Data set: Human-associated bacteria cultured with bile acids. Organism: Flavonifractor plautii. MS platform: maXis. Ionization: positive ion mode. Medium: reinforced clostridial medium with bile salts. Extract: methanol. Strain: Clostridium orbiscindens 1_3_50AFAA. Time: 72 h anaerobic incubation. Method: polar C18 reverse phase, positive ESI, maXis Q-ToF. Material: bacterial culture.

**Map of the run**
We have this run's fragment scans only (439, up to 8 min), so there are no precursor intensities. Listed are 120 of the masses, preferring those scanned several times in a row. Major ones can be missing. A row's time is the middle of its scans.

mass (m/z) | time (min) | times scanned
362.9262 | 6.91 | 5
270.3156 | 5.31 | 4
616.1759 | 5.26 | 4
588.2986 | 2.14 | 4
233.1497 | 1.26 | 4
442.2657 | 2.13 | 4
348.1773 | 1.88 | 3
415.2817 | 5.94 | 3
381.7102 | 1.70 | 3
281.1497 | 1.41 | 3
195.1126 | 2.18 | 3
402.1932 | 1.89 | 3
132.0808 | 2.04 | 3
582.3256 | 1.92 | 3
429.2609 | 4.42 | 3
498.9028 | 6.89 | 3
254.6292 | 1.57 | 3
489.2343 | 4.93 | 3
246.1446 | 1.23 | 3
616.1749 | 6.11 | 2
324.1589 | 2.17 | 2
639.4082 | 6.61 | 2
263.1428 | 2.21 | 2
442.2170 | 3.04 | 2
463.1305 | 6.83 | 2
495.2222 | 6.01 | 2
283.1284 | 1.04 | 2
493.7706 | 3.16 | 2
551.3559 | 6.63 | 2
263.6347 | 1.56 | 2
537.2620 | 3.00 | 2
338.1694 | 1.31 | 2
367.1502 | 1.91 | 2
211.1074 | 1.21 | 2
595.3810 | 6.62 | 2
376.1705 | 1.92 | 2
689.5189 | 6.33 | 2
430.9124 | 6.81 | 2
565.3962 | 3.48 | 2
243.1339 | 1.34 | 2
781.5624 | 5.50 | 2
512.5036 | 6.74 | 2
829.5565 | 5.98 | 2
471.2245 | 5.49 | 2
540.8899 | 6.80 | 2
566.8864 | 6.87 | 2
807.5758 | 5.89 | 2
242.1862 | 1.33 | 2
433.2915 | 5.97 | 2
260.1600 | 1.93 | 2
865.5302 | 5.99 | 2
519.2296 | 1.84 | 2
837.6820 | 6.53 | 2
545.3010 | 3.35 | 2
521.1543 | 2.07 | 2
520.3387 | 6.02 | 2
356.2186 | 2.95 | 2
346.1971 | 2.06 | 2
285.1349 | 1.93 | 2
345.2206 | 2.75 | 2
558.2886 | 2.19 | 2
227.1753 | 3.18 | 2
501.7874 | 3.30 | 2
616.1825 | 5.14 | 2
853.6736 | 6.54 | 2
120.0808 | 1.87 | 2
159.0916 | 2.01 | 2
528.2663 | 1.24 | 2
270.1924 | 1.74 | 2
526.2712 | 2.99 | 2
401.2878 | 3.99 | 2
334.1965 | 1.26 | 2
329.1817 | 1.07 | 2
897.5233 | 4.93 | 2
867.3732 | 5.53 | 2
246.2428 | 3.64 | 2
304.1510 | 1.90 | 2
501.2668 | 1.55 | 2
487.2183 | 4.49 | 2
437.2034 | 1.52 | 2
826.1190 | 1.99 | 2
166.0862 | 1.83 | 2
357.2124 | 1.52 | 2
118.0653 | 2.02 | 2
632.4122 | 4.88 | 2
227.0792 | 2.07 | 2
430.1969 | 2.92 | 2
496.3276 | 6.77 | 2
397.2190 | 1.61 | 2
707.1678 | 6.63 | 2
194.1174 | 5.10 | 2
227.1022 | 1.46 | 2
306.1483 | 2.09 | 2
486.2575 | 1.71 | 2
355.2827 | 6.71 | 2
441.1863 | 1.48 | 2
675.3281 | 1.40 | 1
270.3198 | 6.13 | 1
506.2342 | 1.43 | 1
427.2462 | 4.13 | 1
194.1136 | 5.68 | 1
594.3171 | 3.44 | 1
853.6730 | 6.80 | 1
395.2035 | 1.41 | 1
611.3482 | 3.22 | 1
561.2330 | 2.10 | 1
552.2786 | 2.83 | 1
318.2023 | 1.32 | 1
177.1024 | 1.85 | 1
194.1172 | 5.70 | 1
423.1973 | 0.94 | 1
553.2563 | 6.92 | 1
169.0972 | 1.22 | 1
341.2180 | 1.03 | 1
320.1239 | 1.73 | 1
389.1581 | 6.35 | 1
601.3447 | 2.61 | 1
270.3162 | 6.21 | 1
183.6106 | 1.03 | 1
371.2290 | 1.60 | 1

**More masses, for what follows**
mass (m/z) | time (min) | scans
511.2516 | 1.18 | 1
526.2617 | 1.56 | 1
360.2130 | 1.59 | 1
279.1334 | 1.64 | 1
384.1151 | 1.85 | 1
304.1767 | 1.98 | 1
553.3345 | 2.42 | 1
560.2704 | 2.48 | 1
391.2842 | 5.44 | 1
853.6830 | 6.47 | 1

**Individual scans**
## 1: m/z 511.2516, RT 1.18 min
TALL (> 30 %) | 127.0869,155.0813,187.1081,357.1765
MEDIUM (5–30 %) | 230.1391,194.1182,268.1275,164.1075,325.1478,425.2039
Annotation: Tentatively CC(NC(=O)C1CCCN1C(=O)CNC(=O)C1CC(O)CN1C(=O)C1CCCN1C(=O)CN)C(=O)O or a related isomer (C22H34N6O8, [M+H]+).
Annotated peaks:
- 127.0869 C6H11N2O+
- 155.0813 C7H11N2O2+
- 164.1075 C10H14NO+
- 187.1081 C8H15N2O3+
- 194.1182 C11H16NO2+
- 230.1391 C11H20NO4+
- 325.1478 C9H21N6O7+
- 357.1765 C15H25N4O6+
- 425.2039 C19H29N4O7+ loss of C3H6N2O

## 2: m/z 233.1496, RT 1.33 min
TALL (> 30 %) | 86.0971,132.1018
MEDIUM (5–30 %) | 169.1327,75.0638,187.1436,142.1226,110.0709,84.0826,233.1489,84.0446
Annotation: Ion C10H21N2O4+, likely [M+H]+ of C10H20N2O4; structure open.
Annotated peaks:
- 84.0446 C4H6NO+
- 86.0971 C5H12N+
- 132.1018 C6H14NO2+
- 142.1226 C8H16NO+ loss of C2H5NO3
- 233.1489 C10H21N2O4+ precursor

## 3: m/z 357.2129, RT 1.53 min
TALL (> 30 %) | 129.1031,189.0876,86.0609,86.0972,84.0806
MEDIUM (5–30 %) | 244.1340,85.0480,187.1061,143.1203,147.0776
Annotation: Tentatively Ile-Pro-Gln, CCC(C)C(N)C(=O)N1CCCC1C(=O)NC(CCC(N)=O)C(=O)O or a related isomer (C16H28N4O5, [M+H]+). A better scan would help confirm this.
Possible structures for C16H28N4O5 [M+H]+ (probability):
- Ile-Pro-Gln, CCC(C)C(N)C(=O)N1CCCC1C(=O)NC(CCC(N)=O)C(=O)O (31%)
- Leu-Pro-Gln, CC(C)CC(N)C(=O)N1CCCC1C(=O)NC(CCC(N)=O)C(=O)O (16%)
- not listed (53%)
Annotated peaks:
- 84.0806 C5H10N+
- 86.0609 C4H8NO+
- 86.0972 C5H12N+
- 129.1031 C6H13N2O+
- 147.0776 C5H11N2O3+
- 189.0876 C7H13N2O4+
- 244.1340 C15H18NO2+

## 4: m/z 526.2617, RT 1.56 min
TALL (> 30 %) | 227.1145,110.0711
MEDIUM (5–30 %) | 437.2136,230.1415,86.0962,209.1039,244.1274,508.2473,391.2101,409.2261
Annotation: Tentatively CC(C)CC(NC(=O)CNC(=O)C(N)CCC(=O)O)C(=O)NC(Cc1cnc[nH]1)C(=O)NC(C)C(=O)O or a related isomer (C22H35N7O8, [M+H]+).
Possible structures for C22H35N7O8 [M+H]+ (probability):
- CC(C)CC(NC(=O)CNC(=O)C(N)CCC(=O)O)C(=O)NC(Cc1cnc[nH]1)C(=O)NC(C)C(=O)O (13%)
- not listed (87%)
Annotated peaks:
- 86.0962 C5H12N+
- 110.0711 C5H8N3+
- 230.1415 C12H16N5+
- 244.1274 C5H18N5O6+
- 437.2136 C19H29N6O6+ loss of C3H7NO2

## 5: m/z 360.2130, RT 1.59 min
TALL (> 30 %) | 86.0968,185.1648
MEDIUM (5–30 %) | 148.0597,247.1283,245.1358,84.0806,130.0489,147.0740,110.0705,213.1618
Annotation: Tentatively Leu-Val-Glu, CC(C)CC(N)C(=O)NC(C(=O)NC(CCC(=O)O)C(=O)O)C(C)C or a related isomer (C16H29N3O6, [M+H]+).
Possible structures for C16H29N3O6 [M+H]+ (probability):
- Leu-Val-Glu, CC(C)CC(N)C(=O)NC(C(=O)NC(CCC(=O)O)C(=O)O)C(C)C (29%)
- Ile-Val-Glu, CCC(C)C(N)C(=O)NC(C(=O)NC(CCC(=O)O)C(=O)O)C(C)C (13%)
- not listed (58%)
Annotated peaks:
- 84.0806 C5H10N+
- 86.0968 C5H12N+
- 185.1648 C10H21N2O+
- 247.1283 C10H19N2O5+

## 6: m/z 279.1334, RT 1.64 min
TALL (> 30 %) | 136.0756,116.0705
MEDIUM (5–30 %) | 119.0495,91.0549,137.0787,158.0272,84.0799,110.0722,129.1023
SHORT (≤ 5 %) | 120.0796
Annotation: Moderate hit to tyrosyl-proline, Oc1ccc(CC(N)C(=O)N2CCCC2C(=O)O)cc1; C14H18N2O4 as [M+H]+. The formula is firmer than the structure.
Annotated peaks:
- 91.0549 C7H7+
- 116.0705 C5H10NO2+
- 119.0495 C8H7O+
- 136.0756 C8H10NO+

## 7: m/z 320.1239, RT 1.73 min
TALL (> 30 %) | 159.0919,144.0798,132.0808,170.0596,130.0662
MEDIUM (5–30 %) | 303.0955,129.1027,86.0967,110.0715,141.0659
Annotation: [M+H]+ of C15H17N3O5; probably Tryptophyl-Aspartate, NC(Cc1c[nH]c2ccccc12)C(=O)NC(CC(=O)O)C(=O)O or a near isomer.
Annotated peaks:
- 86.0967 C5H12N+
- 110.0715 C5H8N3+
- 129.1027 C6H13N2O+
- 130.0662 C9H8N+
- 132.0808 C9H10N+
- 141.0659 C6H9N2O2+
- 159.0919 C10H11N2+
- 170.0596 C11H8NO+

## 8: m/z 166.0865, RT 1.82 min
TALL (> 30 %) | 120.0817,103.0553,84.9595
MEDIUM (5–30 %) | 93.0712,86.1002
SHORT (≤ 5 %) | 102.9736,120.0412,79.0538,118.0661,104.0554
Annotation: Likely Phenylalanine, NC(Cc1ccccc1)C(=O)O (C9H11NO2, [M+H]+).
Possible structures for C9H11NO2 [M+H]+ (probability):
- Phenylalanine, NC(Cc1ccccc1)C(=O)O (89%)
- not listed (11%)
Annotated peaks:
- 79.0538 C6H7+ (*c1ccccc1)
- 103.0553 C8H7+ loss of CH5NO2
- 118.0661 C8H8N+ loss of CH4O2
- 120.0817 C8H10N+ phenylalanine immonium

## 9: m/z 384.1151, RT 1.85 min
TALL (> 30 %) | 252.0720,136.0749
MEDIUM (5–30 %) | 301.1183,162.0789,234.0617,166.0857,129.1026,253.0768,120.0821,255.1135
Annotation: [M+H]+ of C14H17N5O8; best candidate, uncertain: S-N6-succinyladenosine, O=C(O)CC(Nc1ncnc2c1ncn2C1OC(CO)C(O)C1O)C(=O)O.
Possible structures for C14H17N5O8 [M+H]+ (probability):
- S-N6-succinyladenosine, O=C(O)CC(Nc1ncnc2c1ncn2C1OC(CO)C(O)C1O)C(=O)O (67%)
- not listed (33%)
Annotated peaks:
- 120.0821 C8H10N+
- 129.1026 C6H13N2O+
- 136.0749 C6H8N4+•
- 162.0789 C7H8N5+
- 166.0857 C7H10N4O+•
- 252.0720 C8H14NO8+
- 255.1135 C13H13N5O+•

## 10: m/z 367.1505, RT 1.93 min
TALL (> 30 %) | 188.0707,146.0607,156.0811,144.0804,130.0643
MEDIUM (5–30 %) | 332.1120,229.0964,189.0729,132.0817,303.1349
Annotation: C17H22N2O7, [M+H]+: 1-beta-D-Glucopyranosyl-L-tryptophan or an isomer (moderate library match). NC(Cc1cn(C2OC(CO)C(O)C(O)C2O)c2ccccc12)C(=O)O.
Annotated peaks:
- 132.0817 C9H10N+
- 144.0804 C10H10N+
- 146.0607 C9H8NO+
- 156.0811 C11H10N+
- 188.0707 C11H10NO2+
- 229.0964 C10H15NO5+•
- 303.1349 C16H19N2O4+ loss of CH2O2 + H2O

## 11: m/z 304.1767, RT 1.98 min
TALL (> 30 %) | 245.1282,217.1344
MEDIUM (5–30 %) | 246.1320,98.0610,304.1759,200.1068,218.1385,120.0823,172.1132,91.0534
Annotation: [M+H]+ of C15H21N5O2; probably N=C(N)NCCCC1NC(=O)C(Cc2ccccc2)NC1=O or a near isomer.
Annotated peaks:
- 98.0610 C5H8NO+
- 172.1132 C12H14N+
- 200.1068 C13H14NO+
- 217.1344 C13H17N2O+ loss of C2H5N3O
- 304.1759 C15H22N5O2+ precursor

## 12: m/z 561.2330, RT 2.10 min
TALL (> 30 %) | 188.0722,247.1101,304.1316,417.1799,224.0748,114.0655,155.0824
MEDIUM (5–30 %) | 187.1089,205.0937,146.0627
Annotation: [M+NH4]+ of C23H34N3O10P; probably phosphoramidon, CC(C)CC(NP(=O)(O)OC1OC(C)C(O)C(O)C1O)C(=O)NC(Cc1c[nH]c2ccccc12)C(=O)O or a near isomer. A better scan would help confirm this.
Possible structures for C23H34N3O10P [M+NH4]+ (probability):
- phosphoramidon, CC(C)CC(NP(=O)(O)OC1OC(C)C(O)C(O)C1O)C(=O)NC(Cc1c[nH]c2ccccc12)C(=O)O (40%)
- not listed (60%)
Annotated peaks:
- 155.0824 C7H11N2O2+
- 187.1089 C8H15N2O3+
- 188.0722 C11H10NO2+
- 205.0937 C6H13N4O4+

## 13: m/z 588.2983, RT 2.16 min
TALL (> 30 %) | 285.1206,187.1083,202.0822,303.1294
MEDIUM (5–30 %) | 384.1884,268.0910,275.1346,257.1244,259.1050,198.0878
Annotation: Ion C24H42N7O10+, likely [M+H]+ of C24H41N7O10; structure open.
Annotated peaks:
- 187.1083 C8H15N2O3+
- 198.0878 C8H12N3O3+
- 202.0822 C7H12N3O4+
- 259.1050 C9H15N4O5+

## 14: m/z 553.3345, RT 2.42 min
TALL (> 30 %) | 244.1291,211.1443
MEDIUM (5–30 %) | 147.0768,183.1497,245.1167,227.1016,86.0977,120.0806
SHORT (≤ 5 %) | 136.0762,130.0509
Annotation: Tentatively CC(C)CC(N)C(=O)N1CCCC1C(=O)NC(C(=O)N1CCCC1C(=O)NC(CCC(N)=O)C(=O)O)C(C)C or a related isomer (C26H44N6O7, [M+H]+).
Annotated peaks:
- 86.0977 C5H12N+
- 120.0806 C8H10N+
- 130.0509 C5H8NO3+
- 136.0762 C8H10NO+
- 147.0768 C5H11N2O3+
- 183.1497 C10H19N2O+
- 211.1443 C11H19N2O2+
- 244.1291 C10H18N3O4+

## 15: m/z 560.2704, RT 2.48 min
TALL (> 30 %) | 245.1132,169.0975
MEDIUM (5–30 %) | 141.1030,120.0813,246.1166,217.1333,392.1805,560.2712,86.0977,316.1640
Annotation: [M+H]+ of C27H37N5O8; probably CC(N)C(=O)N1CCCC1C(=O)NC(Cc1ccccc1)C(=O)N1CCCC1C(=O)NC(CCC(=O)O)C(=O)O or a near isomer. Class: Polypeptides.
Annotated peaks:
- 120.0813 C8H10N+
- 141.1030 C7H13N2O+
- 169.0975 C8H13N2O2+
- 217.1333 C13H17N2O+
- 245.1132 C10H17N2O5+
- 392.1805 C14H26N5O8+
- 560.2712 C27H38N5O8+ precursor

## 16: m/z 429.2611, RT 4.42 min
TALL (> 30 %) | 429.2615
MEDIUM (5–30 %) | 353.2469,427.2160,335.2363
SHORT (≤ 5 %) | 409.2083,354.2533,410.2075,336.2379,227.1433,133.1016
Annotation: [M+Na]+ of C24H38O5; best candidate, uncertain: 7-Ketodeoxycholic acid, CC(CCC(=O)O)C1CCC2C3C(=O)CC4CC(O)CCC4(C)C3CC(O)C12C.

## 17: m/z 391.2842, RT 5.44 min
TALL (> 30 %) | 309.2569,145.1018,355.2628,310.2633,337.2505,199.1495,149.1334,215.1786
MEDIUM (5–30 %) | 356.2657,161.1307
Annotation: Level 2: 12-Ketolithocholic acid | C24H38O4 | [M+H]+ | C(CC(C)C1CCC2C3CCC4CC(O)CCC4(C)C3CC(=O)C12C)C(=O)O.
Annotated peaks:
- 145.1018 C11H13+
- 149.1334 C11H17+
- 199.1495 C15H19+
- 309.2569 C23H33+
- 355.2628 C24H35O2+ loss of 2 H2O

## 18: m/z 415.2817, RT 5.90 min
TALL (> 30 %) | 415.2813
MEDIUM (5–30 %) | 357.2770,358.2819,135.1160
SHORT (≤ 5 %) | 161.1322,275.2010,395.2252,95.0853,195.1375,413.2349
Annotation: ChenoDeoxyCholic acid, CC(CCC(=O)O)C1CCC2C3C(O)CC4CC(O)CCC4(C)C3CCC12C or a close isomer (C24H40O4, [M+Na]+). Class: Steroids and steroid derivatives.
Annotated peaks:
- 95.0853 C7H11+
- 161.1322 C12H17+
- 195.1375 C12H19O2+
- 275.2010 C18H27O2+
- 357.2770 C22H38NaO2+ loss of C2H2O2
- 415.2813 C24H40NaO4+ precursor

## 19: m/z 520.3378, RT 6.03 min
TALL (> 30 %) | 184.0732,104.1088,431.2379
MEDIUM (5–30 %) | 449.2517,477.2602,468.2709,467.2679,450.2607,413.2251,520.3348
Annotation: LPC 18:2, C26H50NO7P, [M+H]+; lysophosphatidylcholine by its class-specific fragments.
Annotated peaks:
- 184.0732 C5H15NO4P+
- 450.2607 C21H41NO7P+ loss of C5H10

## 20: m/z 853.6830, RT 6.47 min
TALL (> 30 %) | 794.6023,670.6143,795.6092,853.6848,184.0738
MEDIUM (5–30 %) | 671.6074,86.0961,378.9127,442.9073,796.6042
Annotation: A weak lead: SM 42:1;O3, C47H95N2O7P, [M+Na]+. A better scan would help confirm this.
Annotated peaks:
- 86.0961 C5H12N+
- 671.6074 C41H80N2NaO3+
- 794.6023 C44H86NNaO7P+ loss of C3H9N
- 853.6848 C47H95N2NaO7P+ precursor

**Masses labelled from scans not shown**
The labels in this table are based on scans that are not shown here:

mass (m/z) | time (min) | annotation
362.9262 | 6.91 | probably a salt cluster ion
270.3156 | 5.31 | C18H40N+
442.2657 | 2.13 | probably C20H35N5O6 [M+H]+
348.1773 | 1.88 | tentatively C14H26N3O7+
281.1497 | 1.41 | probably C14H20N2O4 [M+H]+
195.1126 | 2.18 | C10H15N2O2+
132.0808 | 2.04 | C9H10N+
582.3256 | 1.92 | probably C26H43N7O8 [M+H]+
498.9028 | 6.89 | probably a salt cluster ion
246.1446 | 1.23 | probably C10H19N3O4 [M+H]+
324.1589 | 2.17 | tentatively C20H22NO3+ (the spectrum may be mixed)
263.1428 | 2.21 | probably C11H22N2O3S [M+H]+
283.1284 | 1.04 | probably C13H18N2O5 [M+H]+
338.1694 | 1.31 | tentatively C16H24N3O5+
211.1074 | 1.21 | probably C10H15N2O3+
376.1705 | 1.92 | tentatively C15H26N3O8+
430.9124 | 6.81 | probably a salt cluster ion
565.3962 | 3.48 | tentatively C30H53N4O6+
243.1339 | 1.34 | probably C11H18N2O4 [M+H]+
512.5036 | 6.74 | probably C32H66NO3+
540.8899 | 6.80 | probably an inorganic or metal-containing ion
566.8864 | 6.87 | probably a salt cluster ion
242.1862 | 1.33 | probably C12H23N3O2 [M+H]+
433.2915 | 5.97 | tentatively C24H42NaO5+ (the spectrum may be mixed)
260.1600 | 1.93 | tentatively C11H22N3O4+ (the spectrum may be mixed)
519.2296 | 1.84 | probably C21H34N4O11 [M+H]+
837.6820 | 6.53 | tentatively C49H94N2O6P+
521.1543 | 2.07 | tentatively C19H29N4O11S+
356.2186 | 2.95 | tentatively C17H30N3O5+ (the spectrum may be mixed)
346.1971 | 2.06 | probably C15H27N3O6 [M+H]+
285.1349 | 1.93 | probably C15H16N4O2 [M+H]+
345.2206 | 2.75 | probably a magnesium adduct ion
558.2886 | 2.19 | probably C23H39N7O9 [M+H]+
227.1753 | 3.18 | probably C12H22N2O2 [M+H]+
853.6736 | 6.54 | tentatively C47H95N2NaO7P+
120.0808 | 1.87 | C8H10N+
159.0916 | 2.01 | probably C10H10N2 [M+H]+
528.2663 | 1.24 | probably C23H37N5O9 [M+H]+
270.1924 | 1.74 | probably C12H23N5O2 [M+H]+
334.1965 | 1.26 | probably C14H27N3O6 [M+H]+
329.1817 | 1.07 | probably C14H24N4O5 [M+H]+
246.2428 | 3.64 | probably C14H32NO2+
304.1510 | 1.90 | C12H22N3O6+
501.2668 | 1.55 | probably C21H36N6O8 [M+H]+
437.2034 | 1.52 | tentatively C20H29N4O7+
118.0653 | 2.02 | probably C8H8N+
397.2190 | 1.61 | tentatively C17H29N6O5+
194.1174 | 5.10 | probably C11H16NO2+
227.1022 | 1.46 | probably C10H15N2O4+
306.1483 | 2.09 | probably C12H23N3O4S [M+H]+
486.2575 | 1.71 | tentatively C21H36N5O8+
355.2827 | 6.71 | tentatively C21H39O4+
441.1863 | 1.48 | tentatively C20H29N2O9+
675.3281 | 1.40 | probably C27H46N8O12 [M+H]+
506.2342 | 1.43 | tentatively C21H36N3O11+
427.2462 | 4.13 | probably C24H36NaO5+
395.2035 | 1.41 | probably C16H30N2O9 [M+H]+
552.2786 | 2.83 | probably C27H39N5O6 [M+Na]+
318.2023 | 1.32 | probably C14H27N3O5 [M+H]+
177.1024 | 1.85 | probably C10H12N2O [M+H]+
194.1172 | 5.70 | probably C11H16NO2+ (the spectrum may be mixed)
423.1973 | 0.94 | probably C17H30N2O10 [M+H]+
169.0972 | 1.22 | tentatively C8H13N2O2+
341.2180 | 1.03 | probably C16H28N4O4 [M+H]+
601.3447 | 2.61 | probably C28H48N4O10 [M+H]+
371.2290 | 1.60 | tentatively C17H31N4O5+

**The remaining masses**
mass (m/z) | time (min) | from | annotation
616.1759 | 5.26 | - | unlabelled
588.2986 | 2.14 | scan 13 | probably C24H41N7O10 [M+H]+
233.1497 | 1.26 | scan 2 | probably C10H20N2O4 [M+H]+
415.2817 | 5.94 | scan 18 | ChenoDeoxyCholic acid or an isomer, C24H40O4 [M+Na]+
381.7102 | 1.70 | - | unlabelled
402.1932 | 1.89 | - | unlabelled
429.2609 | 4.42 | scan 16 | tentatively 7-Ketodeoxycholic acid, C24H38O5 [M+Na]+
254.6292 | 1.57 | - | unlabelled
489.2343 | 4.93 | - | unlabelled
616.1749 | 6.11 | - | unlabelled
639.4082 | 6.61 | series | likely an ethoxylated polymer, one of a series 44.026 Da apart in neutral mass
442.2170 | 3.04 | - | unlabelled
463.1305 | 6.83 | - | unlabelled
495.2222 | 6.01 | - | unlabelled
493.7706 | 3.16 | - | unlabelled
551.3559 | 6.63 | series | likely an ethoxylated polymer, one of a series 44.026 Da apart in neutral mass
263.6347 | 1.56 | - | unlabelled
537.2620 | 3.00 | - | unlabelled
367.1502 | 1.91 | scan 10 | tentatively 1-beta-D-Glucopyranosyl-L-tryptophan or an isomer, C17H22N2O7 [M+H]+
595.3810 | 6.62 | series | likely an ethoxylated polymer, one of a series 44.026 Da apart in neutral mass
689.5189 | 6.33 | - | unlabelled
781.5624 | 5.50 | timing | probably [2M+H]+ of the molecule that gives 391.2842 (putatively 12-Ketolithocholic acid)
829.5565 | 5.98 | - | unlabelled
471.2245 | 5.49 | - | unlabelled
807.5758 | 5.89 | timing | probably [2M+Na]+ of the molecule that gives 415.2817 (ChenoDeoxyCholic acid or an isomer)
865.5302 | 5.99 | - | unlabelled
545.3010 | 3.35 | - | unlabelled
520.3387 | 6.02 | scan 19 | LPC 18:2, C26H50NO7P [M+H]+
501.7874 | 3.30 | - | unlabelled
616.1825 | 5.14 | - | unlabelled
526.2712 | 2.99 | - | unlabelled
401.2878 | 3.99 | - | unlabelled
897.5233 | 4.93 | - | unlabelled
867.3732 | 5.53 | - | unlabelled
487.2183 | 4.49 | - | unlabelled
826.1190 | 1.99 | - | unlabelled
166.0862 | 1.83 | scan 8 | likely Phenylalanine, C9H11NO2 [M+H]+
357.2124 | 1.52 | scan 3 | tentatively Ile-Pro-Gln or an isomer, C16H28N4O5 [M+H]+
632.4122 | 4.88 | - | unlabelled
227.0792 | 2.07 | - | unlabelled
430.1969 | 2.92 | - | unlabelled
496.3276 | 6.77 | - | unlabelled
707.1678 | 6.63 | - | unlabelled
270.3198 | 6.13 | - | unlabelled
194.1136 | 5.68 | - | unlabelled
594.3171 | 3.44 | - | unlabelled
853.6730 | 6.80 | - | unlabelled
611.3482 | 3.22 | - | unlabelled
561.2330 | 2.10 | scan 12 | likely phosphoramidon or an isomer, C23H34N3O10P [M+NH4]+
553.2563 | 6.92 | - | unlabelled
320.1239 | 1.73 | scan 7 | likely Tryptophyl-Aspartate or an isomer, C15H17N3O5 [M+H]+
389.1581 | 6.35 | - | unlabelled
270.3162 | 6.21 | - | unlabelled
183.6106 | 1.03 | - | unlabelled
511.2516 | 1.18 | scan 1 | tentatively CC(NC(=O)C1CCCN1C(=O)CNC(=O)C1CC(O)CN1C(=O)C1CCCN1C(=O)CN)C(=O)O or an isomer, C22H34N6O8 [M+H]+
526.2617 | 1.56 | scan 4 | tentatively CC(C)CC(NC(=O)CNC(=O)C(N)CCC(=O)O)C(=O)NC(Cc1cnc[nH]1)C(=O)NC(C)C(=O)O or an isomer, C22H35N7O8 [M+H]+
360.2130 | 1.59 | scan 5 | tentatively Leu-Val-Glu or an isomer, C16H29N3O6 [M+H]+
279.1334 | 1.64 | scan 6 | tentatively tyrosyl-proline or an isomer, C14H18N2O4 [M+H]+
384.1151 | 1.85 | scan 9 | tentatively S-N6-succinyladenosine, C14H17N5O8 [M+H]+
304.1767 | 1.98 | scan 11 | likely N=C(N)NCCCC1NC(=O)C(Cc2ccccc2)NC1=O or an isomer, C15H21N5O2 [M+H]+
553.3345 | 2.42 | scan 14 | tentatively CC(C)CC(N)C(=O)N1CCCC1C(=O)NC(C(=O)N1CCCC1C(=O)NC(CCC(N)=O)C(=O)O)C(C)C or an isomer, C26H44N6O7 [M+H]+
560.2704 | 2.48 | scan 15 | likely CC(N)C(=O)N1CCCC1C(=O)NC(Cc1ccccc1)C(=O)N1CCCC1C(=O)NC(CCC(=O)O)C(=O)O or an isomer, C27H37N5O8 [M+H]+
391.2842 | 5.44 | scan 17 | putatively 12-Ketolithocholic acid, C24H38O4 [M+H]+
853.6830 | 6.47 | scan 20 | tentatively SM 42:1;O3, C47H95N2O7P [M+Na]+

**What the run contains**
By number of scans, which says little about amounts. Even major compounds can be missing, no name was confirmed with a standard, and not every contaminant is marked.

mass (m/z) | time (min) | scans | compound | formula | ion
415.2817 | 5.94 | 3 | ChenoDeoxyCholic acid or an isomer | C24H40O4 | [M+Na]+
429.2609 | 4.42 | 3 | tentatively 7-Ketodeoxycholic acid | C24H38O5 | [M+Na]+
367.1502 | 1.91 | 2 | tentatively 1-beta-D-Glucopyranosyl-L-tryptophan or an isomer | C17H22N2O7 | [M+H]+
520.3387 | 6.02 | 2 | LPC 18:2 | C26H50NO7P | [M+H]+
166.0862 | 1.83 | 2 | likely Phenylalanine | C9H11NO2 | [M+H]+
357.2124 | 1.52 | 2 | tentatively Ile-Pro-Gln or an isomer | C16H28N4O5 | [M+H]+
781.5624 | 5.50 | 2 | putatively 12-Ketolithocholic acid | C24H38O4 | probably [2M+H]+
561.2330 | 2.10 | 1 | likely phosphoramidon or an isomer | C23H34N3O10P | [M+NH4]+
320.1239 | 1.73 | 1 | likely Tryptophyl-Aspartate or an isomer | C15H17N3O5 | [M+H]+
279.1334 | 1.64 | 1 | tentatively tyrosyl-proline or an isomer | C14H18N2O4 | [M+H]+
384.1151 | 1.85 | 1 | tentatively S-N6-succinyladenosine | C14H17N5O8 | [M+H]+
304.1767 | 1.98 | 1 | likely N=C(N)NCCCC1NC(=O)C(Cc2ccccc2)NC1=O or an isomer | C15H21N5O2 | [M+H]+
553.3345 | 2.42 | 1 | tentatively CC(C)CC(N)C(=O)N1CCCC1C(=O)NC(C(=O)N1CCCC1C(=O)NC(CCC(N)=O)C(=O)O)C(C)C or an isomer | C26H44N6O7 | [M+H]+
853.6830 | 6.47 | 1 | tentatively SM 42:1;O3 | C47H95N2O7P | [M+Na]+
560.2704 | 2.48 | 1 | likely CC(N)C(=O)N1CCCC1C(=O)NC(Cc1ccccc1)C(=O)N1CCCC1C(=O)NC(CCC(=O)O)C(=O)O or an isomer | C27H37N5O8 | [M+H]+
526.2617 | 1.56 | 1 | tentatively CC(C)CC(NC(=O)CNC(=O)C(N)CCC(=O)O)C(=O)NC(Cc1cnc[nH]1)C(=O)NC(C)C(=O)O or an isomer | C22H35N7O8 | [M+H]+
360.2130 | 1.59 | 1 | tentatively Leu-Val-Glu or an isomer | C16H29N3O6 | [M+H]+
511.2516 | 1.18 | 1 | tentatively CC(NC(=O)C1CCCN1C(=O)CNC(=O)C1CC(O)CN1C(=O)C1CCCN1C(=O)CN)C(=O)O or an isomer | C22H34N6O8 | [M+H]+